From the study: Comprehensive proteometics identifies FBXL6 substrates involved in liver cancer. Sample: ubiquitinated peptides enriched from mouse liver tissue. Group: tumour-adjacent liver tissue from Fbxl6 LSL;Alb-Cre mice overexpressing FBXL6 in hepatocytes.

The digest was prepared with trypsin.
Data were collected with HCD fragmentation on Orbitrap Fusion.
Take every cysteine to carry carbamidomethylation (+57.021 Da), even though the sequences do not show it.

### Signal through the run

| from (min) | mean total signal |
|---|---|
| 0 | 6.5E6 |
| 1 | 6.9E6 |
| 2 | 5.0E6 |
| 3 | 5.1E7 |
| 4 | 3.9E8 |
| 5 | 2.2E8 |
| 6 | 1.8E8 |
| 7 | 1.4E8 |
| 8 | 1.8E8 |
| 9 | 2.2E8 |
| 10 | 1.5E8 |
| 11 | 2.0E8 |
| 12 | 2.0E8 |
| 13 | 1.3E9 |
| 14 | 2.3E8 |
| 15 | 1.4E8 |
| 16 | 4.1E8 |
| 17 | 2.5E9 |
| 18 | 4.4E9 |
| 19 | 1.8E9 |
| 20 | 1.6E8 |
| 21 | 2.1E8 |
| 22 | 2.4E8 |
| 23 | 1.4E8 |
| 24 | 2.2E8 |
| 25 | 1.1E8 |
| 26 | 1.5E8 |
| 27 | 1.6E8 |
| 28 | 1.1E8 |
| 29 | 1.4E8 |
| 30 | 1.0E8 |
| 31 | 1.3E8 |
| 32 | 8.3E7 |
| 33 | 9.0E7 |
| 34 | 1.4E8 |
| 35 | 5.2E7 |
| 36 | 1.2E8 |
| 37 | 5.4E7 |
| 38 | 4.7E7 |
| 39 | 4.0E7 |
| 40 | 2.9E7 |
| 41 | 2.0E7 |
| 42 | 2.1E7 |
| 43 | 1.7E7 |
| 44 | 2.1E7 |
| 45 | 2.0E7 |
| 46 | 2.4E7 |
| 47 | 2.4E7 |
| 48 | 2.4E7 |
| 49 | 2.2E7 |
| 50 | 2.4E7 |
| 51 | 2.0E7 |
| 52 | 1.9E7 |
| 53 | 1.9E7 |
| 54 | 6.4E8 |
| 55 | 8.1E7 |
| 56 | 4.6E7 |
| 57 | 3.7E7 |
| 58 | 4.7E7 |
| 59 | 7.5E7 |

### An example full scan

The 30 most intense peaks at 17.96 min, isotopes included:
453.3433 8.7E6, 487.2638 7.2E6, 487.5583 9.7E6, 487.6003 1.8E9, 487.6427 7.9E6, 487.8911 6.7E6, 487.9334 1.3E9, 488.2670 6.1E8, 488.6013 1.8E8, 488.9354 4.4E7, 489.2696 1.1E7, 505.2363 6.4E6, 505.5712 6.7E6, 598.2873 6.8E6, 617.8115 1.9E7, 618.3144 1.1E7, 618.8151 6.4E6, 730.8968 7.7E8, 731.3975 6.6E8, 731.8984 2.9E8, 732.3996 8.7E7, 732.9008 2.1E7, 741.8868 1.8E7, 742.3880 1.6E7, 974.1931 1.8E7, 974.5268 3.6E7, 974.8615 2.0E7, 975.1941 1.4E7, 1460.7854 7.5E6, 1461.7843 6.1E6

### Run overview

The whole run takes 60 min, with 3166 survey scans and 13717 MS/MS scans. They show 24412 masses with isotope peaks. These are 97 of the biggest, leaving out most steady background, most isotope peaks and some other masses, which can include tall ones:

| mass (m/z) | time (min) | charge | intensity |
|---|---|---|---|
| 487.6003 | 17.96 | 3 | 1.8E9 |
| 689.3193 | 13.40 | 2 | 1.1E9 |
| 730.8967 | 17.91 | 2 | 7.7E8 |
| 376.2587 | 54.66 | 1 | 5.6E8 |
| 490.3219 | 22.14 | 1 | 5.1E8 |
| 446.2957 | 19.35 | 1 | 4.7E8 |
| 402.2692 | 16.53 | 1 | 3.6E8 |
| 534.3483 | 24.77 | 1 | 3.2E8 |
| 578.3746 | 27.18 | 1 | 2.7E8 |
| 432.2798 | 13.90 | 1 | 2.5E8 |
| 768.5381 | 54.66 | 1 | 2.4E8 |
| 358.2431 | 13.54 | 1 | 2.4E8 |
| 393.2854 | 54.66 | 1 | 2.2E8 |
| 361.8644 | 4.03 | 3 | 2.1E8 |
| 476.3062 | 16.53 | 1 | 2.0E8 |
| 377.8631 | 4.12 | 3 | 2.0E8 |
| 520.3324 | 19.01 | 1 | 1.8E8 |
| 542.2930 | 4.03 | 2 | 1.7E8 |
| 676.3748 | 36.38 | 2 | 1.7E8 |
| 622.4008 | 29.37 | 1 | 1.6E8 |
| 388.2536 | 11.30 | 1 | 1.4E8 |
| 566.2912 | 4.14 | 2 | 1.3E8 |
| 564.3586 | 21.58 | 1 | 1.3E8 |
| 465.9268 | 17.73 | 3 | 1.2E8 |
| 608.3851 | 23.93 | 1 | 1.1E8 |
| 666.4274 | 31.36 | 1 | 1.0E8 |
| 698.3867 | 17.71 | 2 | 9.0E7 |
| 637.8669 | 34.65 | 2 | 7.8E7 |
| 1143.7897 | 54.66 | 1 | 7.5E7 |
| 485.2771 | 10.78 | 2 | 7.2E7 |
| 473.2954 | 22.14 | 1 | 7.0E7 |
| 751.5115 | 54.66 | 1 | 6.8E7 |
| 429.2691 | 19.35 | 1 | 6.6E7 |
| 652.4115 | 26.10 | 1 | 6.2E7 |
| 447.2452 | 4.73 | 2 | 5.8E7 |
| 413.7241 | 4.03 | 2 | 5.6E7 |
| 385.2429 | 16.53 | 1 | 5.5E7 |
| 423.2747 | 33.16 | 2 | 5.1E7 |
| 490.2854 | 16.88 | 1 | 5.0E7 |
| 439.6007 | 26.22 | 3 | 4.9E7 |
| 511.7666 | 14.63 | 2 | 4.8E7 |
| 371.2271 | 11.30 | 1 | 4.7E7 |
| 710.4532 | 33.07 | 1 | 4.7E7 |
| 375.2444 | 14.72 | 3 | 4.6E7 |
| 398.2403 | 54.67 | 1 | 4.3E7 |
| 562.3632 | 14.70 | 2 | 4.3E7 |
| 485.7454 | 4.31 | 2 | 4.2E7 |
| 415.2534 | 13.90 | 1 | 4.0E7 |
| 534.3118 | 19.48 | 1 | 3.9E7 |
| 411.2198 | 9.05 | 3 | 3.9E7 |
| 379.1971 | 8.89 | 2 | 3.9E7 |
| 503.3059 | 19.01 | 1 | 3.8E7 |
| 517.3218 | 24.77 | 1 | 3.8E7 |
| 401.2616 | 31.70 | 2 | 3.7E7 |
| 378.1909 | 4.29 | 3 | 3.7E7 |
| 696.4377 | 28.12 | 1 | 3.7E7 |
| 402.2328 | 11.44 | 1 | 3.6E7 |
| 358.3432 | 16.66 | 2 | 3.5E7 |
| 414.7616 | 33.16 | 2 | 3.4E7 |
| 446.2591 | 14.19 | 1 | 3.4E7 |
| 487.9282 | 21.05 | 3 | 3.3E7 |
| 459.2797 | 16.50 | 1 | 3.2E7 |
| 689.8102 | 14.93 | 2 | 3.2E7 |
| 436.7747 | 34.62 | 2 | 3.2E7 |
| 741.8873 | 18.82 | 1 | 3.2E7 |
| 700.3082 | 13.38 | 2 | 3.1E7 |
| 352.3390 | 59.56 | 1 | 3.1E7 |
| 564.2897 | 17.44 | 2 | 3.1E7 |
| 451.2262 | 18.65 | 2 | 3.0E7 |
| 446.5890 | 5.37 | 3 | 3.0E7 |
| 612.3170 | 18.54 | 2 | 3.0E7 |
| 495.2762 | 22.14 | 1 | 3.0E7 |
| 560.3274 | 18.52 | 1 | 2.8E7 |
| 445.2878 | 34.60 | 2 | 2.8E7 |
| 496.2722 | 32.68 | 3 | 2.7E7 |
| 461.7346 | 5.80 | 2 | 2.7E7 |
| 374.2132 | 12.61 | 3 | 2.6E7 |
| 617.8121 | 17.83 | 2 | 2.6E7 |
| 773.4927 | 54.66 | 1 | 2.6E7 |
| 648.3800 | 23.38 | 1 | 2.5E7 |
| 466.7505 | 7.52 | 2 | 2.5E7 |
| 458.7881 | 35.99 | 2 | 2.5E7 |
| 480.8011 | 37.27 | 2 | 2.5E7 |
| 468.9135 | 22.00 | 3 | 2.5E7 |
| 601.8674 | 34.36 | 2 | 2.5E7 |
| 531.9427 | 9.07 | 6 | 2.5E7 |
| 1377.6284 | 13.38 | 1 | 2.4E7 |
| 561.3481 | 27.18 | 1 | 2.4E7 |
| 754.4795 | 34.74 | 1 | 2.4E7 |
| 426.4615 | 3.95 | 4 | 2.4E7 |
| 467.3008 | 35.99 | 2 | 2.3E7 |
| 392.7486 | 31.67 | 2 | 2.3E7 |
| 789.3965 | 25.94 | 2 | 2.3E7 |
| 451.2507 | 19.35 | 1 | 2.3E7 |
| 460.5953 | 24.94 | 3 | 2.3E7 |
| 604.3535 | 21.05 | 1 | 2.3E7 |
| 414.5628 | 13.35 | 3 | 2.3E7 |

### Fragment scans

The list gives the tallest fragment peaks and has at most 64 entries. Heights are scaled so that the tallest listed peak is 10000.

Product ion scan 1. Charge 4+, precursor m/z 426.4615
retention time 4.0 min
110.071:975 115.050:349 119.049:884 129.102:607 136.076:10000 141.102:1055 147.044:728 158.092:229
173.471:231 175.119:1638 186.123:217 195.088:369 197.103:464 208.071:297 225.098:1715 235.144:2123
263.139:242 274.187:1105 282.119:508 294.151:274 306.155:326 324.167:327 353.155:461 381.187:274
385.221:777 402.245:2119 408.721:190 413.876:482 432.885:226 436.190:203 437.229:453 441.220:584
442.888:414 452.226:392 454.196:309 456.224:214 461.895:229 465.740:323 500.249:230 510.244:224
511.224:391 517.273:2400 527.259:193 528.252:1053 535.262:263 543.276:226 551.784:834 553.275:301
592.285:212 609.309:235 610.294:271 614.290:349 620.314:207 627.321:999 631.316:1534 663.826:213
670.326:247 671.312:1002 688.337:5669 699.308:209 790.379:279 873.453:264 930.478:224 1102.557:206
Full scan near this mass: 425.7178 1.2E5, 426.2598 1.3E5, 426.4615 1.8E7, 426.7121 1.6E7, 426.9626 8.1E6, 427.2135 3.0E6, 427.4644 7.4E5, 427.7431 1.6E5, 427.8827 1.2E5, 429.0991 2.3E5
Ranked matches: {"YVSHGATGK[GG]GNDQVR": "99%"}
Assigned peaks:
110.071:975(imm(H)) 115.050:349(unassigned) 119.049:884(unassigned) 129.102:607(unassigned) 136.076:10000(imm(Y)) 141.102:1055(unassigned) 147.044:728(unassigned) 158.092:229(y1-NH3)
173.471:231(unassigned) 175.119:1638(y1) 186.123:217(unassigned) 195.088:369(internal-HG) 197.103:464(internal-SH-CO) 208.071:297(unassigned) 225.098:1715(internal-SH) 235.144:2123(a2)
263.139:242(b2) 274.187:1105(y2) 282.119:508(internal-SHG) 294.151:274(unassigned) 306.155:326(internal-VSH-H2O) 324.167:327(internal-VSH) 353.155:461(internal-SHGA) 381.187:274(internal-VSHG)
385.221:777(y3-NH3) 402.245:2119(y3) 408.721:190(unassigned) 413.876:482(unassigned) 432.885:226(unassigned) 436.190:203(unassigned) 437.229:453(unassigned) 441.220:584(unassigned)
442.888:414(unassigned) 452.226:392(unassigned) 454.196:309(unassigned) 456.224:214(unassigned) 461.895:229(unassigned) 465.740:323(y7^2) 500.249:230(y4-NH3) 510.244:224(b14^3)
511.224:391(unassigned) 517.273:2400(y4) 527.259:193(unassigned) 528.252:1053(b10-NH3^2) 535.262:263(unassigned) 543.276:226(unassigned) 551.784:834(unassigned) 553.275:301(unassigned)
592.285:212(unassigned) 609.309:235(unassigned) 610.294:271(unassigned) 614.290:349(y5-NH3) 620.314:207(unassigned) 627.321:999(unassigned) 631.316:1534(y5) 663.826:213(unassigned)
670.326:247(y6-H2O) 671.312:1002(y6-NH3) 688.337:5669(y6) 699.308:209(unassigned) 790.379:279(unassigned) 873.453:264(unassigned) 930.478:224(y7) 1102.557:206(unassigned)

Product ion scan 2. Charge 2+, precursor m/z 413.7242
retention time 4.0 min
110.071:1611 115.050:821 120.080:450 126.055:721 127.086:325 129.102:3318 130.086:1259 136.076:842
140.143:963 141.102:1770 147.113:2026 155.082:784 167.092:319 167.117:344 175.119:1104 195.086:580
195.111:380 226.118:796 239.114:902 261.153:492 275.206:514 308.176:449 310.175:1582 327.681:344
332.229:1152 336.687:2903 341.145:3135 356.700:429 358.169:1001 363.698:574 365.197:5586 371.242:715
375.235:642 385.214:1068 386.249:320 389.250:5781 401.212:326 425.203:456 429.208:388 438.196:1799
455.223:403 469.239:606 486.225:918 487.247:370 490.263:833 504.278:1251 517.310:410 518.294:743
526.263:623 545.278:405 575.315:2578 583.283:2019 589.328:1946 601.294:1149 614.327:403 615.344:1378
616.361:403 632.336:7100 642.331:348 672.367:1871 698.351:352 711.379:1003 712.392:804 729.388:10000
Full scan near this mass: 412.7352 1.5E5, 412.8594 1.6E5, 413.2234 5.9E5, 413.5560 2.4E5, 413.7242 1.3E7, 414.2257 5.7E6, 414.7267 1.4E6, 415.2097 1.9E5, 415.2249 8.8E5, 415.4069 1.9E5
Ranked matches: {"PPGADK[GG]K": "99%"}
Assigned peaks:
110.071:1611(unassigned) 115.050:821(unassigned) 120.080:450(unassigned) 126.055:721(unassigned) 127.086:325(internal-PG-CO) 129.102:3318(y1-H2O) 130.086:1259(y1-NH3) 136.076:842(unassigned)
140.143:963(unassigned) 141.102:1770(unassigned) 147.113:2026(y1) 155.082:784(internal-PG) 167.092:319(unassigned) 167.117:344(a2) 175.119:1104(unassigned) 195.086:580(unassigned)
195.111:380(b2) 226.118:796(internal-PGA) 239.114:902(unassigned) 261.153:492(unassigned) 275.206:514(unassigned) 308.176:449(unassigned) 310.175:1582(unassigned) 327.681:344(unassigned)
332.229:1152(unassigned) 336.687:2903(unassigned) 341.145:3135(internal-PGAD) 356.700:429(unassigned) 358.169:1001(internal-DK[GG]) 363.698:574(unassigned) 365.197:5586(y6^2) 371.242:715(y2-H2O)
375.235:642(unassigned) 385.214:1068(unassigned) 386.249:320(unassigned) 389.250:5781(y2) 401.212:326(unassigned) 425.203:456(unassigned) 429.208:388(internal-ADK[GG]) 438.196:1799(b5)
455.223:403(unassigned) 469.239:606(unassigned) 486.225:918(unassigned) 487.247:370(y3-NH3) 490.263:833(unassigned) 504.278:1251(y3) 517.310:410(unassigned) 518.294:743(unassigned)
526.263:623(unassigned) 545.278:405(unassigned) 575.315:2578(y4) 583.283:2019(internal-PGADK[GG]) 589.328:1946(unassigned) 601.294:1149(unassigned) 614.327:403(y5-H2O) 615.344:1378(unassigned)
616.361:403(unassigned) 632.336:7100(y5) 642.331:348(unassigned) 672.367:1871(unassigned) 698.351:352(unassigned) 711.379:1003(y6-H2O) 712.392:804(unassigned) 729.388:10000(y6)

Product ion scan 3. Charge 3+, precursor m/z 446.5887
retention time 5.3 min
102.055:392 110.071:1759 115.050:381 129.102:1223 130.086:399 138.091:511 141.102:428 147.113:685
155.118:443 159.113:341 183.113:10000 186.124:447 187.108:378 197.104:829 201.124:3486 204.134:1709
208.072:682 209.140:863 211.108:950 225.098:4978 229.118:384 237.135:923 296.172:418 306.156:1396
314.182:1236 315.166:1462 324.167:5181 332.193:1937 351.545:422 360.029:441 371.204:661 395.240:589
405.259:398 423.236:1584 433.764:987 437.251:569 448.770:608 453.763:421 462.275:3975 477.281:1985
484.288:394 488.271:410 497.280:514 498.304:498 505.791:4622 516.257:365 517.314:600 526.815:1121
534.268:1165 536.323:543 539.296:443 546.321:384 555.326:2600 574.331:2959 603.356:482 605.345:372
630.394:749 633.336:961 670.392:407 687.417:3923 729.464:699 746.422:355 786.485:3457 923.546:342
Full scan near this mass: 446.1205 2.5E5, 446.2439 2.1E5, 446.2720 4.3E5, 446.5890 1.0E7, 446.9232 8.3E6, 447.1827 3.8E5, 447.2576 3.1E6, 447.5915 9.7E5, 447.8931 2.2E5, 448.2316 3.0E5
Ranked matches: {"EVVSHVIK[GG]QGK": "99%"}
Assigned peaks:
102.055:392(a1) 110.071:1759(imm(H)) 115.050:381(unassigned) 129.102:1223(y1-H2O) 130.086:399(y1-NH3) 138.091:511(unassigned) 141.102:428(unassigned) 147.113:685(y1)
155.118:443(unassigned) 159.113:341(unassigned) 183.113:10000(unassigned) 186.124:447(y2-H2O) 187.108:378(y2-NH3) 197.104:829(internal-SH-CO) 201.124:3486(a2) 204.134:1709(y2)
208.072:682(unassigned) 209.140:863(internal-HV-CO) 211.108:950(b2-H2O) 225.098:4978(internal-SH) 229.118:384(b2) 237.135:923(internal-HV) 296.172:418(unassigned) 306.156:1396(internal-VSH-H2O)
314.182:1236(y3-H2O) 315.166:1462(y3-NH3) 324.167:5181(internal-VSH) 332.193:1937(y3) 351.545:422(unassigned) 360.029:441(unassigned) 371.204:661(internal-K[GG]Q) 395.240:589(unassigned)
405.259:398(unassigned) 423.236:1584(internal-VVSH) 433.764:987(unassigned) 437.251:569(internal-SHVI) 448.770:608(unassigned) 453.763:421(y7-NH3^2) 462.275:3975(y7^2) 477.281:1985(unassigned)
484.288:394(internal-IK[GG]Q) 488.271:410(unassigned) 497.280:514(y8-NH3^2) 498.304:498(unassigned) 505.791:4622(y8^2) 516.257:365(unassigned) 517.314:600(unassigned) 526.815:1121(unassigned)
534.268:1165(b5-H2O) 536.323:543(unassigned) 539.296:443(unassigned) 546.321:384(y9-H2O^2) 555.326:2600(y9^2) 574.331:2959(y4) 603.356:482(unassigned) 605.345:372(unassigned)
630.394:749(unassigned) 633.336:961(b6-H2O) 670.392:407(y5-NH3) 687.417:3923(y5) 729.464:699(unassigned) 746.422:355(b7-H2O) 786.485:3457(y6) 923.546:342(y7)

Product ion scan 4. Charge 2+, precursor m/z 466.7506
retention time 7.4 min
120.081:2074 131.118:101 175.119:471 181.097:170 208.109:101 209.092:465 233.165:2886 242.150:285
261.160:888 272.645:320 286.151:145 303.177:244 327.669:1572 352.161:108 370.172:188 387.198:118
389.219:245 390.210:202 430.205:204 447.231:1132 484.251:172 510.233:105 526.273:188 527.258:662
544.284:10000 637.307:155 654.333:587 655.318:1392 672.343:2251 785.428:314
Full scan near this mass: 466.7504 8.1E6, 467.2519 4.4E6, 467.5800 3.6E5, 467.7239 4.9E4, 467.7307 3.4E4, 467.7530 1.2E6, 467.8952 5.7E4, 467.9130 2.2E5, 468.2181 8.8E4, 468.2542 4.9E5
Ranked matches: {"FLQPGSQR": "99%"}
Assigned peaks:
120.081:2074(imm(F)) 131.118:101(unassigned) 175.119:471(y1) 181.097:170(unassigned) 208.109:101(unassigned) 209.092:465(unassigned) 233.165:2886(a2) 242.150:285(internal-LQ)
261.160:888(b2) 272.645:320(y5^2) 286.151:145(y2-NH3) 303.177:244(y2) 327.669:1572(y6-H2O^2) 352.161:108(unassigned) 370.172:188(internal-QPGS) 387.198:118(unassigned)
389.219:245(b3) 390.210:202(y3) 430.205:204(y4-NH3) 447.231:1132(y4) 484.251:172(unassigned) 510.233:105(unassigned) 526.273:188(unassigned) 527.258:662(y5-NH3)
544.284:10000(y5) 637.307:155(unassigned) 654.333:587(y6-H2O) 655.318:1392(y6-NH3) 672.343:2251(y6) 785.428:314(y7)

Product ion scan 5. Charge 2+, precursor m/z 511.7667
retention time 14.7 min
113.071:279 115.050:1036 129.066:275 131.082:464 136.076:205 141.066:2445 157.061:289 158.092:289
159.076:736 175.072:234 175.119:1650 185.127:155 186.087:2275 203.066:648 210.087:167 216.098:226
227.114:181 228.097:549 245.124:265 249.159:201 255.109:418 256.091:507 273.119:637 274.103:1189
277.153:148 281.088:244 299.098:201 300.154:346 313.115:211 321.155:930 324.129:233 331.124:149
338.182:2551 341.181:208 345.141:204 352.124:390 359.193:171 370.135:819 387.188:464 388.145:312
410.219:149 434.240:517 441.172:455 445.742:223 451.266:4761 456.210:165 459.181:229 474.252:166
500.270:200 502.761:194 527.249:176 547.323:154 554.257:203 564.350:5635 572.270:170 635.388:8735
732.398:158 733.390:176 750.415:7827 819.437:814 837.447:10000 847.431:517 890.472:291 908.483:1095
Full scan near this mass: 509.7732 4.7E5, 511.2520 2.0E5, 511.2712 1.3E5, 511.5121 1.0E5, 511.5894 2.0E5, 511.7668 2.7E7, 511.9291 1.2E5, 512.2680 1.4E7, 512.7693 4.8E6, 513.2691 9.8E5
Ranked matches: {"GGASDALLYR": "99%"}
Assigned peaks:
113.071:279(unassigned) 115.050:1036(b2) 129.066:275(internal-GA) 131.082:464(internal-AS-CO) 136.076:205(imm(Y)) 141.066:2445(internal-AS-H2O) 157.061:289(unassigned) 158.092:289(a3)
159.076:736(internal-AS) 175.072:234(internal-SD-CO) 175.119:1650(y1) 185.127:155(internal-AL) 186.087:2275(b3) 203.066:648(internal-SD) 210.087:167(unassigned) 216.098:226(internal-GAS)
227.114:181(unassigned) 228.097:549(unassigned) 245.124:265(a4) 249.159:201(internal-LY-CO) 255.109:418(b4-H2O) 256.091:507(internal-ASD-H2O) 273.119:637(b4) 274.103:1189(internal-ASD)
277.153:148(internal-LY) 281.088:244(unassigned) 299.098:201(unassigned) 300.154:346(internal-DAL) 313.115:211(unassigned) 321.155:930(y2-NH3) 324.129:233(unassigned) 331.124:149(internal-GASD)
338.182:2551(y2) 341.181:208(unassigned) 345.141:204(internal-ASDA) 352.124:390(unassigned) 359.193:171(unassigned) 370.135:819(b5-H2O) 387.188:464(internal-SDAL) 388.145:312(b5)
410.219:149(y7-H2O^2) 434.240:517(y3-NH3) 441.172:455(b6-H2O) 445.742:223(y8-H2O^2) 451.266:4761(y3) 456.210:165(unassigned) 459.181:229(b6) 474.252:166(y9-H2O^2)
500.270:200(unassigned) 502.761:194(precursor-H2O^2) 527.249:176(unassigned) 547.323:154(y4-NH3) 554.257:203(b7-H2O) 564.350:5635(y4) 572.270:170(b7) 635.388:8735(y5)
732.398:158(y6-H2O) 733.390:176(y6-NH3) 750.415:7827(y6) 819.437:814(y7-H2O) 837.447:10000(y7) 847.431:517(unassigned) 890.472:291(y8-H2O) 908.483:1095(y8)

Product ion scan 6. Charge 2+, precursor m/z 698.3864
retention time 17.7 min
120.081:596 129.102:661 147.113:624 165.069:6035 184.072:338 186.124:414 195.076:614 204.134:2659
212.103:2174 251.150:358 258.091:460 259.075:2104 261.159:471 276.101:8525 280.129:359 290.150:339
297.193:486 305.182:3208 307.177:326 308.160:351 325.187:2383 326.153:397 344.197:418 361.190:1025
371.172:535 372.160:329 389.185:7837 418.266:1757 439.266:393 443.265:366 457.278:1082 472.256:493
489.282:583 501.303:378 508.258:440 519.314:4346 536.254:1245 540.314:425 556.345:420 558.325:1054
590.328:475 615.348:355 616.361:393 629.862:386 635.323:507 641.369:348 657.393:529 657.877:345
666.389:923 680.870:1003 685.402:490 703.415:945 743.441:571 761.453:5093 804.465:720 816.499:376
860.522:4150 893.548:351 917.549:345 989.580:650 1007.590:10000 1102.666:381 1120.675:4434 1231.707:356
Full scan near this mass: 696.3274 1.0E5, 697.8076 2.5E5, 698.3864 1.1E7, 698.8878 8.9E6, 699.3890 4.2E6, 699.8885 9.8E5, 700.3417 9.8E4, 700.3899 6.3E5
Ranked matches: {"M[Oxidation]QIFVK[GG]TLTGK": "99%"}
Assigned peaks:
120.081:596(imm(F)) 129.102:661(y1-H2O) 147.113:624(y1) 165.069:6035(unassigned) 184.072:338(unassigned) 186.124:414(y2-H2O) 195.076:614(unassigned) 204.134:2659(y2)
212.103:2174(b2-CH4SO) 251.150:358(unassigned) 258.091:460(b2-H2O) 259.075:2104(b2-NH3) 261.159:471(internal-IF) 276.101:8525(b2) 280.129:359(unassigned) 290.150:339(unassigned)
297.193:486(unassigned) 305.182:3208(y3) 307.177:326(unassigned) 308.160:351(unassigned) 325.187:2383(b3-CH4SO) 326.153:397(unassigned) 344.197:418(unassigned) 361.190:1025(a3)
371.172:535(b3-H2O) 372.160:329(b3-NH3) 389.185:7837(b3) 418.266:1757(y4) 439.266:393(internal-K[GG]TL-H2O) 443.265:366(internal-VK[GG]T) 457.278:1082(internal-K[GG]TL) 472.256:493(b4-CH4SO)
489.282:583(internal-FVK[GG]) 501.303:378(y5-H2O) 508.258:440(a4) 519.314:4346(y5) 536.254:1245(b4) 540.314:425(unassigned) 556.345:420(internal-VK[GG]TL) 558.325:1054(internal-K[GG]TLT)
590.328:475(internal-FVK[GG]T) 615.348:355(unassigned) 616.361:393(y10-NH3^2) 629.862:386(unassigned) 635.323:507(b5) 641.369:348(unassigned) 657.393:529(unassigned) 657.877:345(unassigned)
666.389:923(precursor-CH4SO^2) 680.870:1003(unassigned) 685.402:490(unassigned) 703.415:945(unassigned) 743.441:571(y6-H2O) 761.453:5093(y6) 804.465:720(unassigned) 816.499:376(unassigned)
860.522:4150(y7) 893.548:351(unassigned) 917.549:345(unassigned) 989.580:650(y8-H2O) 1007.590:10000(y8) 1102.666:381(y9-H2O) 1120.675:4434(y9) 1231.707:356(y10-NH3)

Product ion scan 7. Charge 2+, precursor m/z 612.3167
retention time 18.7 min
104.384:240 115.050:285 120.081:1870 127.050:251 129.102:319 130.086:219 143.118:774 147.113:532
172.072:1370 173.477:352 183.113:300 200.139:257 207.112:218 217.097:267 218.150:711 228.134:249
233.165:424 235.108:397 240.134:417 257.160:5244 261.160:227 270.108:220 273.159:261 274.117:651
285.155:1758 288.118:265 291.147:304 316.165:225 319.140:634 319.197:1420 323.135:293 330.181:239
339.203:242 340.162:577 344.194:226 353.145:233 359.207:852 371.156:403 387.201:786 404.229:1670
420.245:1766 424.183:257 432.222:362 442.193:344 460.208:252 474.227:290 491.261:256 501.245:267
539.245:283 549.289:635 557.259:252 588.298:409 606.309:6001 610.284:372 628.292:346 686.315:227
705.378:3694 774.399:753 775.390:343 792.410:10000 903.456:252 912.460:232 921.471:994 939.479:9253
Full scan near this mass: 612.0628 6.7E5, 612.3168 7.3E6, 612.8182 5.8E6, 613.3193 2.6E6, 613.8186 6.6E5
Ranked matches: {"GGGLFSVGETTAK": "99%"}
Assigned peaks:
104.384:240(unassigned) 115.050:285(b2) 120.081:1870(imm(F)) 127.050:251(unassigned) 129.102:319(y1-H2O) 130.086:219(y1-NH3) 143.118:774(unassigned) 147.113:532(y1)
172.072:1370(b3) 173.477:352(unassigned) 183.113:300(unassigned) 200.139:257(y2-H2O) 207.112:218(internal-FS-CO) 217.097:267(internal-FS-H2O) 218.150:711(y2) 228.134:249(internal-GGL)
233.165:424(internal-LF-CO) 235.108:397(internal-FS) 240.134:417(unassigned) 257.160:5244(a4) 261.160:227(internal-LF) 270.108:220(internal-GET-H2O) 273.159:261(unassigned) 274.117:651(unassigned)
285.155:1758(b4) 288.118:265(internal-GET) 291.147:304(unassigned) 316.165:225(unassigned) 319.140:634(unassigned) 319.197:1420(y3) 323.135:293(unassigned) 330.181:239(unassigned)
339.203:242(unassigned) 340.162:577(unassigned) 344.194:226(unassigned) 353.145:233(unassigned) 359.207:852(unassigned) 371.156:403(unassigned) 387.201:786(unassigned) 404.229:1670(a5)
420.245:1766(y4) 424.183:257(unassigned) 432.222:362(b5) 442.193:344(unassigned) 460.208:252(unassigned) 474.227:290(unassigned) 491.261:256(unassigned) 501.245:267(b6-H2O)
539.245:283(unassigned) 549.289:635(y5) 557.259:252(unassigned) 588.298:409(y6-H2O) 606.309:6001(y6) 610.284:372(unassigned) 628.292:346(unassigned) 686.315:227(unassigned)
705.378:3694(y7) 774.399:753(y8-H2O) 775.390:343(y8-NH3) 792.410:10000(y8) 903.456:252(unassigned) 912.460:232(unassigned) 921.471:994(y9-H2O) 939.479:9253(y9)

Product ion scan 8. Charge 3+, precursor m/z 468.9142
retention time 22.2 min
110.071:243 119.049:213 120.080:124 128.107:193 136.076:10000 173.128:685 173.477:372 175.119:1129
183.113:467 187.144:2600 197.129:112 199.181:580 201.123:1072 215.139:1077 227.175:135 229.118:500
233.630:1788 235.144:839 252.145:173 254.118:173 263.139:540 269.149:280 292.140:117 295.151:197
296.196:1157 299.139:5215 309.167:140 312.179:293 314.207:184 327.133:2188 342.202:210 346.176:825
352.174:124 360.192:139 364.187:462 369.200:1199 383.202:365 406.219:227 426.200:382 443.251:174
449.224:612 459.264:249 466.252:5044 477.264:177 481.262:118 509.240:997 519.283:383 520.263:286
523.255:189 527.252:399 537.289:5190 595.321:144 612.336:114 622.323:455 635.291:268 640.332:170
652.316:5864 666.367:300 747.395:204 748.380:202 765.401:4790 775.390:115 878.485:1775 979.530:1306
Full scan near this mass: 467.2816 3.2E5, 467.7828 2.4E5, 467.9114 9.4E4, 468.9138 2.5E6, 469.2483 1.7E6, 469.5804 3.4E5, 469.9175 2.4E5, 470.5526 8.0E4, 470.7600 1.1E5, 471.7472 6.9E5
Ranked matches: {"YYVTIIDAPGHR": "99%"}
Assigned peaks:
110.071:243(imm(H)) 119.049:213(unassigned) 120.080:124(unassigned) 128.107:193(unassigned) 136.076:10000(imm(Y)) 173.128:685(internal-VT-CO) 173.477:372(unassigned) 175.119:1129(y1)
183.113:467(internal-VT-H2O) 187.144:2600(internal-TI-CO) 197.129:112(internal-TI-H2O) 199.181:580(internal-II-CO) 201.123:1072(internal-VT) 215.139:1077(internal-TI) 227.175:135(internal-II) 229.118:500(internal-ID)
233.630:1788(y4^2) 235.144:839(internal-YV-CO) 252.145:173(unassigned) 254.118:173(unassigned) 263.139:540(internal-YV) 269.149:280(y5^2) 292.140:117(internal-PGH) 295.151:197(y2-NH3)
296.196:1157(internal-VTI-H2O) 299.139:5215(a2) 309.167:140(unassigned) 312.179:293(y2) 314.207:184(internal-VTI) 327.133:2188(b2) 342.202:210(internal-IID) 346.176:825(internal-YVT-H2O)
352.174:124(y3-NH3) 360.192:139(unassigned) 364.187:462(internal-YVT) 369.200:1199(y3) 383.202:365(y7^2) 406.219:227(unassigned) 426.200:382(b3) 443.251:174(internal-TIID)
449.224:612(y4-NH3) 459.264:249(unassigned) 466.252:5044(y4) 477.264:177(unassigned) 481.262:118(y9-H2O^2) 509.240:997(b4-H2O) 519.283:383(unassigned) 520.263:286(y5-NH3)
523.255:189(unassigned) 527.252:399(b4) 537.289:5190(y5) 595.321:144(unassigned) 612.336:114(y11-H2O^2) 622.323:455(b5-H2O) 635.291:268(y6-NH3) 640.332:170(b5)
652.316:5864(y6) 666.367:300(unassigned) 747.395:204(y7-H2O) 748.380:202(y7-NH3) 765.401:4790(y7) 775.390:115(unassigned) 878.485:1775(y8) 979.530:1306(y9)

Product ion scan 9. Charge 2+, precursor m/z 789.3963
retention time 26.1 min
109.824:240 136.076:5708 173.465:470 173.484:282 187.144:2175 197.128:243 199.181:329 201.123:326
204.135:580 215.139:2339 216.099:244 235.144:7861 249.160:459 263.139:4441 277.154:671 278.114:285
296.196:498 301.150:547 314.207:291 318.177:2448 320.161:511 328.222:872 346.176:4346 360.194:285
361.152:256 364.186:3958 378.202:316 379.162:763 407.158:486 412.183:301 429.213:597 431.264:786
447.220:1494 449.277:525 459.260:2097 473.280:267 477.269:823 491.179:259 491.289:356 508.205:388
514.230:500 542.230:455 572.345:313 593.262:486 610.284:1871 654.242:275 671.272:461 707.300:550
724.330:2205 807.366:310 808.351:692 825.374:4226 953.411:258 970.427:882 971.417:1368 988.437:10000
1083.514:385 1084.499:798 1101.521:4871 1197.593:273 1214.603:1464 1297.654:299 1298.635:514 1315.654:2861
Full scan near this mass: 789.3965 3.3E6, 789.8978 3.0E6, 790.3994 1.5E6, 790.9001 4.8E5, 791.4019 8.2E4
Ranked matches: {"YVTLIYTNYENGK": "99%"}
Assigned peaks:
109.824:240(unassigned) 136.076:5708(imm(Y)) 173.465:470(unassigned) 173.484:282(unassigned) 187.144:2175(internal-TL-CO) 197.128:243(internal-TL-H2O) 199.181:329(unassigned) 201.123:326(internal-VT)
204.135:580(y2) 215.139:2339(internal-TL) 216.099:244(internal-TN) 235.144:7861(a2) 249.160:459(internal-IY-CO) 263.139:4441(b2) 277.154:671(internal-IY) 278.114:285(internal-NY)
296.196:498(internal-VTL-H2O) 301.150:547(y3-NH3) 314.207:291(internal-VTL) 318.177:2448(y3) 320.161:511(unassigned) 328.222:872(internal-TLI) 346.176:4346(b3-H2O) 360.194:285(internal-IYT-H2O)
361.152:256(internal-YTN-H2O) 364.186:3958(b3) 378.202:316(internal-IYT) 379.162:763(internal-YTN) 407.158:486(internal-NYE) 412.183:301(unassigned) 429.213:597(y4-H2O) 431.264:786(unassigned)
447.220:1494(y4) 449.277:525(a4) 459.260:2097(b4-H2O) 473.280:267(unassigned) 477.269:823(b4) 491.179:259(unassigned) 491.289:356(internal-TLIY) 508.205:388(internal-TNYE)
514.230:500(unassigned) 542.230:455(unassigned) 572.345:313(b5-H2O) 593.262:486(y5-NH3) 610.284:1871(y5) 654.242:275(unassigned) 671.272:461(unassigned) 707.300:550(y6-NH3)
724.330:2205(y6) 807.366:310(y7-H2O) 808.351:692(y7-NH3) 825.374:4226(y7) 953.411:258(unassigned) 970.427:882(y8-H2O) 971.417:1368(y8-NH3) 988.437:10000(y8)
1083.514:385(y9-H2O) 1084.499:798(y9-NH3) 1101.521:4871(y9) 1197.593:273(unassigned) 1214.603:1464(y10) 1297.654:299(unassigned) 1298.635:514(y11-NH3) 1315.654:2861(y11)

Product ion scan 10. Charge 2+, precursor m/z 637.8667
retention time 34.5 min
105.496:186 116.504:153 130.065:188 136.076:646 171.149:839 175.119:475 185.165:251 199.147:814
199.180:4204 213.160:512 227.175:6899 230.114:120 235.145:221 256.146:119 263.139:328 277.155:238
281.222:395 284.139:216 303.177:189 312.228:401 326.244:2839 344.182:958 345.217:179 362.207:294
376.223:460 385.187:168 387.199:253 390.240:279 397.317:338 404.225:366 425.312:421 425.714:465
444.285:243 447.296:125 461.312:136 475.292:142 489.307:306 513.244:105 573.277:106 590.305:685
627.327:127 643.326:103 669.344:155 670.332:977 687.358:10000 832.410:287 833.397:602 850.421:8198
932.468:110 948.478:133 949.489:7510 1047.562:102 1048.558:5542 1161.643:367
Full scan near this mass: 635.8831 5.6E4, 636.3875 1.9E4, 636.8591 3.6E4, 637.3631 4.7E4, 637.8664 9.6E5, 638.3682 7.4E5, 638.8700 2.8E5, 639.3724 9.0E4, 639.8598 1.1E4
Ranked matches: {"LLVVYPWTQR": "99%"}
Assigned peaks:
105.496:186(unassigned) 116.504:153(unassigned) 130.065:188(unassigned) 136.076:646(imm(Y)) 171.149:839(unassigned) 175.119:475(y1) 185.165:251(internal-LV-CO) 199.147:814(unassigned)
199.180:4204(a2) 213.160:512(internal-LV) 227.175:6899(b2) 230.114:120(internal-TQ) 235.145:221(internal-VY-CO) 256.146:119(internal-PW-CO) 263.139:328(internal-VY) 277.155:238(unassigned)
281.222:395(unassigned) 284.139:216(internal-PW) 303.177:189(y2) 312.228:401(internal-LVV) 326.244:2839(b3) 344.182:958(y5^2) 345.217:179(unassigned) 362.207:294(internal-VVY)
376.223:460(unassigned) 385.187:168(internal-PWT) 387.199:253(y3-NH3) 390.240:279(unassigned) 397.317:338(a4) 404.225:366(y3) 425.312:421(b4) 425.714:465(y6^2)
444.285:243(unassigned) 447.296:125(unassigned) 461.312:136(unassigned) 475.292:142(internal-LVVY) 489.307:306(unassigned) 513.244:105(internal-PWTQ) 573.277:106(y4-NH3) 590.305:685(y4)
627.327:127(unassigned) 643.326:103(unassigned) 669.344:155(y5-H2O) 670.332:977(y5-NH3) 687.358:10000(y5) 832.410:287(y6-H2O) 833.397:602(y6-NH3) 850.421:8198(y6)
932.468:110(y7-NH3) 948.478:133(unassigned) 949.489:7510(y7) 1047.562:102(unassigned) 1048.558:5542(y8) 1161.643:367(y9)

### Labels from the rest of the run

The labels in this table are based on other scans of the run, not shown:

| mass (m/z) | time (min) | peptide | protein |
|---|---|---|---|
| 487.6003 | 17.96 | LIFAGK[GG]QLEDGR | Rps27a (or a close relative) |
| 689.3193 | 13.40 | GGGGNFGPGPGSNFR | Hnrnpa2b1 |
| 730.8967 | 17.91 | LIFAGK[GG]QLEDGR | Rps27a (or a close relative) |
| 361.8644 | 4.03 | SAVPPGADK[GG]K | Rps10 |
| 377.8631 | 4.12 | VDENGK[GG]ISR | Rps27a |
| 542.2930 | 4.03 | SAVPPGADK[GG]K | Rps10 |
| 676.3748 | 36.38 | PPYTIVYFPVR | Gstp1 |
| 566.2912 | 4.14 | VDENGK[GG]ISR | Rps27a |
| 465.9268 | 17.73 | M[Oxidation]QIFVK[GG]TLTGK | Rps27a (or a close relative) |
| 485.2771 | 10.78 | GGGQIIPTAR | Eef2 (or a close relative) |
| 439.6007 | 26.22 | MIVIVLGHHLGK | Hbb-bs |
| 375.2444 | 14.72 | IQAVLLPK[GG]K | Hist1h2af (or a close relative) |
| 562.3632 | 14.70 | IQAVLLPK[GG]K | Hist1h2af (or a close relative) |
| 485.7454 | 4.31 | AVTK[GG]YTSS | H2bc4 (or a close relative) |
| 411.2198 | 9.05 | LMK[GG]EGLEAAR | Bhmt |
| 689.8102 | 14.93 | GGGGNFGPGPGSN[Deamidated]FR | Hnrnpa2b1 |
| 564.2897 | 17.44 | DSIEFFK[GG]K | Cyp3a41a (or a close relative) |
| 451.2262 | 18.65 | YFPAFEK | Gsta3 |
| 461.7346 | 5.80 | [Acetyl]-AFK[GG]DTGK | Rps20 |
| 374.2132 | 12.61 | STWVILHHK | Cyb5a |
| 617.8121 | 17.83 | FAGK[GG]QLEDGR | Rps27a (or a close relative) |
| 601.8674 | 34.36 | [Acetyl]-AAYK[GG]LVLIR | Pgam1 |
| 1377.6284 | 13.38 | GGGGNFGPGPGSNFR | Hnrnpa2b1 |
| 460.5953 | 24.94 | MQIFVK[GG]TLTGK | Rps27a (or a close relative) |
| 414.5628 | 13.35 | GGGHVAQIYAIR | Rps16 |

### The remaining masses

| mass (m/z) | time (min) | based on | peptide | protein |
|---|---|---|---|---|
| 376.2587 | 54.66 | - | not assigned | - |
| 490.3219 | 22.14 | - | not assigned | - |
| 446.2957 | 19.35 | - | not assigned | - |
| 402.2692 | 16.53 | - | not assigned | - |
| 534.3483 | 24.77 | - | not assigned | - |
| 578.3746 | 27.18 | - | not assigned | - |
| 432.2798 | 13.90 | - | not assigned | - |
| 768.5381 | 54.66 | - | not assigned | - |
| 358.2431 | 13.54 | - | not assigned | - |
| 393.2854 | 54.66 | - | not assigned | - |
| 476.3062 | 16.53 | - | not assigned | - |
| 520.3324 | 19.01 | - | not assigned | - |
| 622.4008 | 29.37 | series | likely a PEG-type polymer or detergent, one of a series 44.026 Da apart in neutral mass | - |
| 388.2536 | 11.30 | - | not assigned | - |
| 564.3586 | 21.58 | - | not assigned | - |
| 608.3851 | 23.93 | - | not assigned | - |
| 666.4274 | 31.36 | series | likely a PEG-type polymer or detergent, one of a series 44.026 Da apart in neutral mass | - |
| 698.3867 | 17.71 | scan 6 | M[Oxidation]QIFVK[GG]TLTGK | Rps27a (or a close relative) |
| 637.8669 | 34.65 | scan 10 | LLVVYPWTQR | Hbb-bs (or a close relative) |
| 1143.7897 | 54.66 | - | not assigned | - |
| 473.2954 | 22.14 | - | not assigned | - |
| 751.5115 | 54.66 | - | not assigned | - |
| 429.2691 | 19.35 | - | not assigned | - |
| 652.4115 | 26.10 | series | likely a PEG-type polymer or detergent, one of a series 44.026 Da apart in neutral mass | - |
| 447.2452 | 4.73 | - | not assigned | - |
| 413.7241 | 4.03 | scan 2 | PPGADK[GG]K | Rps10 |
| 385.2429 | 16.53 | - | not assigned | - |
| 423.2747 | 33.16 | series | likely a PEG-type polymer or detergent, one of a series 44.026 Da apart in neutral mass | - |
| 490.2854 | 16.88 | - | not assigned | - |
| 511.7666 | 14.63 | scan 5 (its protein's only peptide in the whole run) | GGASDALLYR | Cox7a2 (rests on one peptide) |
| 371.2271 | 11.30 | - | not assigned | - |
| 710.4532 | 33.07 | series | likely a PEG-type polymer or detergent, one of a series 44.026 Da apart in neutral mass | - |
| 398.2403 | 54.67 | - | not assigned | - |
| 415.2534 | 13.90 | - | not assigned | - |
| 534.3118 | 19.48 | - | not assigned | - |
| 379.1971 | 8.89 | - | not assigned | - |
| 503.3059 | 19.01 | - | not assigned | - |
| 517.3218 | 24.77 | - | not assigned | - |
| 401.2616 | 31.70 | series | likely a PEG-type polymer or detergent, one of a series 44.026 Da apart in neutral mass | - |
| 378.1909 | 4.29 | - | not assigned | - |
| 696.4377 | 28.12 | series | likely a PEG-type polymer or detergent, one of a series 44.026 Da apart in neutral mass | - |
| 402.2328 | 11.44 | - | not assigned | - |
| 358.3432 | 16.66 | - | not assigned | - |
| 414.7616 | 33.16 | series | likely a PEG-type polymer or detergent, one of a series 44.026 Da apart in neutral mass | - |
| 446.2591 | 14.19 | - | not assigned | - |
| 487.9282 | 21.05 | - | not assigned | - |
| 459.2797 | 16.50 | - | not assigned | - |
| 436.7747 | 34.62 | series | likely a PEG-type polymer or detergent, one of a series 44.026 Da apart in neutral mass | - |
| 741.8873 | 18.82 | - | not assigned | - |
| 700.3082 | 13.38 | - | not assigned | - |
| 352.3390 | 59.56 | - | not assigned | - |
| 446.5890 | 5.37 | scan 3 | EVVSHVIK[GG]QGK | Hpd |
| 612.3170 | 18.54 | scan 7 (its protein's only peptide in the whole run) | GGGLFSVGETTAK | Afg3l1 (rests on one peptide) |
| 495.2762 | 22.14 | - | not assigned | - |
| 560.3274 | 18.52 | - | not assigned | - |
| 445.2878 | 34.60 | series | likely a PEG-type polymer or detergent, one of a series 44.026 Da apart in neutral mass | - |
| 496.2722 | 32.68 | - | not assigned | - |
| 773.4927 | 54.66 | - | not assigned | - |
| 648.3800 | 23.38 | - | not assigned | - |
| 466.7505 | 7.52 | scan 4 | FLQPGSQR | Gsta3 (or a close relative) |
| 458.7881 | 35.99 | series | likely a PEG-type polymer or detergent, one of a series 44.026 Da apart in neutral mass | - |
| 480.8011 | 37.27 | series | likely a PEG-type polymer or detergent, one of a series 44.026 Da apart in neutral mass | - |
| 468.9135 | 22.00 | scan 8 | YYVTIIDAPGHR | Eef1a1 |
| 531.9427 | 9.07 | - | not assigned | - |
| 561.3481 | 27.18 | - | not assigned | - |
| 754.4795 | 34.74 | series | likely a PEG-type polymer or detergent, one of a series 44.026 Da apart in neutral mass | - |
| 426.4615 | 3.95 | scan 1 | YVSHGATGK[GG]GNDQVR | Ass1 |
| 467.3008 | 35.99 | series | likely a PEG-type polymer or detergent, one of a series 44.026 Da apart in neutral mass | - |
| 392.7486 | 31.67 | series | likely a PEG-type polymer or detergent, one of a series 44.026 Da apart in neutral mass | - |
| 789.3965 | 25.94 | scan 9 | YVTLIYTNYENGK | Gstp1 |
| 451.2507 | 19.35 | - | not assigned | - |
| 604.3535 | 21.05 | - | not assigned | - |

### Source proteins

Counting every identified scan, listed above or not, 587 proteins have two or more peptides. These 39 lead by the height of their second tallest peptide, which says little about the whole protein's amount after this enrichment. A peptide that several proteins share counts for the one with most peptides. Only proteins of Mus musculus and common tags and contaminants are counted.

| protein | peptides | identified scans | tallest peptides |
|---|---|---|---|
| Ubiquitin-ribosomal protein eS31 fusion protein (Rps27a, P62983) | 26 | 375 | 1.8E9 2.0E8 1.2E8 |
| Small ribosomal subunit protein eS10 (Rps10, P63325) | 6 | 18 | 2.1E8 5.6E7 7.7E6 |
| Beta-globin (Hbb-bs, A8DUK4) | 18 | 65 | 7.8E7 4.9E7 1.1E7 |
| Histone H2B type 1-C/E/G (H2bc4, Q6ZWY9) (or a close relative) | 13 | 22 | 4.7E7 4.2E7 1.6E7 |
| Glutathione S-transferase A3 (Gsta3, P30115) | 15 | 34 | 3.0E7 2.5E7 4.7E6 |
| Glutathione S-transferase P 1 (Gstp1, P19157) | 16 | 82 | 1.7E8 2.3E7 1.2E7 |
| Histone H2A type 1-F (Hist1h2af, Q8CGP5) (or a close relative) | 7 | 10 | 4.6E7 1.8E7 1.0E7 |
| Small ribosomal subunit protein uS10 (Rps20, P60867) | 3 | 10 | 2.7E7 1.7E7 6.3E5 |
| Heat shock cognate 71 kDa protein (Hspa8, P63017) | 35 | 54 | 1.6E7 1.6E7 1.0E7 |
| Argininosuccinate synthase (Ass1, P16460) | 22 | 40 | 2.4E7 1.6E7 1.4E7 |
| Hemoglobin subunit alpha (Hba, P01942) | 9 | 25 | 2.1E7 1.6E7 9.9E6 |
| Calreticulin (Calr, P14211) | 11 | 15 | 1.6E7 1.6E7 3.9E6 |
| Glutathione S-transferase Mu 1 (Gstm1, P10649) | 22 | 50 | 2.2E7 1.4E7 1.1E7 |
| Regucalcin (Rgn, Q64374) | 14 | 30 | 1.7E7 1.4E7 2.9E6 |
| Actin, cytoplasmic 2 (Actg1, P63260) (or a close relative) | 17 | 34 | 1.9E7 1.3E7 9.7E6 |
| Carbamoyl-phosphate synthase [ammonia], mitochondrial (Cps1, Q8C196) | 67 | 101 | 2.8E7 1.1E7 9.5E6 |
| 3-ketoacyl-CoA thiolase, mitochondrial (Acaa2, Q8BWT1) | 17 | 22 | 1.2E7 1.1E7 7.0E6 |
| Carboxylesterase 1D (Ces1d, Q8VCT4) | 8 | 14 | 9.9E6 8.5E6 1.8E6 |
| Cytochrome b5 (Cyb5a, P56395) | 8 | 18 | 2.6E7 8.1E6 3.9E6 |
| Cytochrome P450 3A41 (Cyp3a41a, Q9JMA7) | 20 | 35 | 3.1E7 7.9E6 1.9E6 |
| Aldehyde dehydrogenase, mitochondrial (Aldh2, P47738) | 10 | 14 | 1.5E7 7.9E6 4.2E6 |
| Cytochrome P450 2A4 (Cyp2a4, P15392) | 24 | 54 | 1.1E7 7.8E6 5.3E6 |
| Elongation factor 1-alpha 1 (Eef1a1, P10126) | 18 | 27 | 2.5E7 7.7E6 7.2E6 |
| Small ribosomal subunit protein uS9 (Rps16, P14131) | 4 | 7 | 2.3E7 7.6E6 8.2E5 |
| Albumin (Alb, P07724) | 21 | 28 | 1.0E7 6.9E6 4.9E6 |
| Moesin (Msn, P26041) | 7 | 15 | 8.8E6 6.9E6 5.5E6 |
| Peroxiredoxin-1 (Prdx1, P35700) | 15 | 32 | 7.3E6 6.7E6 5.3E6 |
| 4-hydroxyphenylpyruvate dioxygenase (Hpd, P49429) | 14 | 19 | 3.0E7 6.7E6 3.2E6 |
| Betaine--homocysteine S-methyltransferase 1 (Bhmt, O35490) | 20 | 34 | 3.9E7 6.6E6 5.2E6 |
| Serotransferrin (Tf, Q921I1) | 13 | 15 | 9.5E6 6.6E6 8.8E5 |
| L-lactate dehydrogenase A chain (Ldha, P06151) | 12 | 26 | 1.6E7 6.4E6 4.6E6 |
| Alcohol dehydrogenase 1 (Adh1, P00329) | 22 | 40 | 7.7E6 6.3E6 6.2E6 |
| Lipolysis-stimulated lipoprotein receptor (Lsr, Q99KG5) | 2 | 3 | 9.5E6 6.1E6 |
| Glutamate dehydrogenase 1, mitochondrial (Glud1, P26443) | 18 | 28 | 8.6E6 6.0E6 4.7E6 |
| 10 kDa heat shock protein, mitochondrial (Hspe1, Q64433) | 7 | 10 | 8.3E6 6.0E6 3.9E6 |
| Carbonic anhydrase 3 (Ca3, P16015) | 10 | 17 | 7.1E6 5.5E6 2.4E6 |
| Microsomal glutathione S-transferase 1 (Mgst1, Q91VS7) | 6 | 14 | 5.0E6 5.0E6 3.9E6 |
| Radixin (Rdx, P26043) | 4 | 8 | 5.7E6 4.7E6 1.6E6 |
| Fructose-bisphosphate aldolase B (Aldob, Q91Y97) | 16 | 21 | 7.1E6 4.6E6 4.6E6 |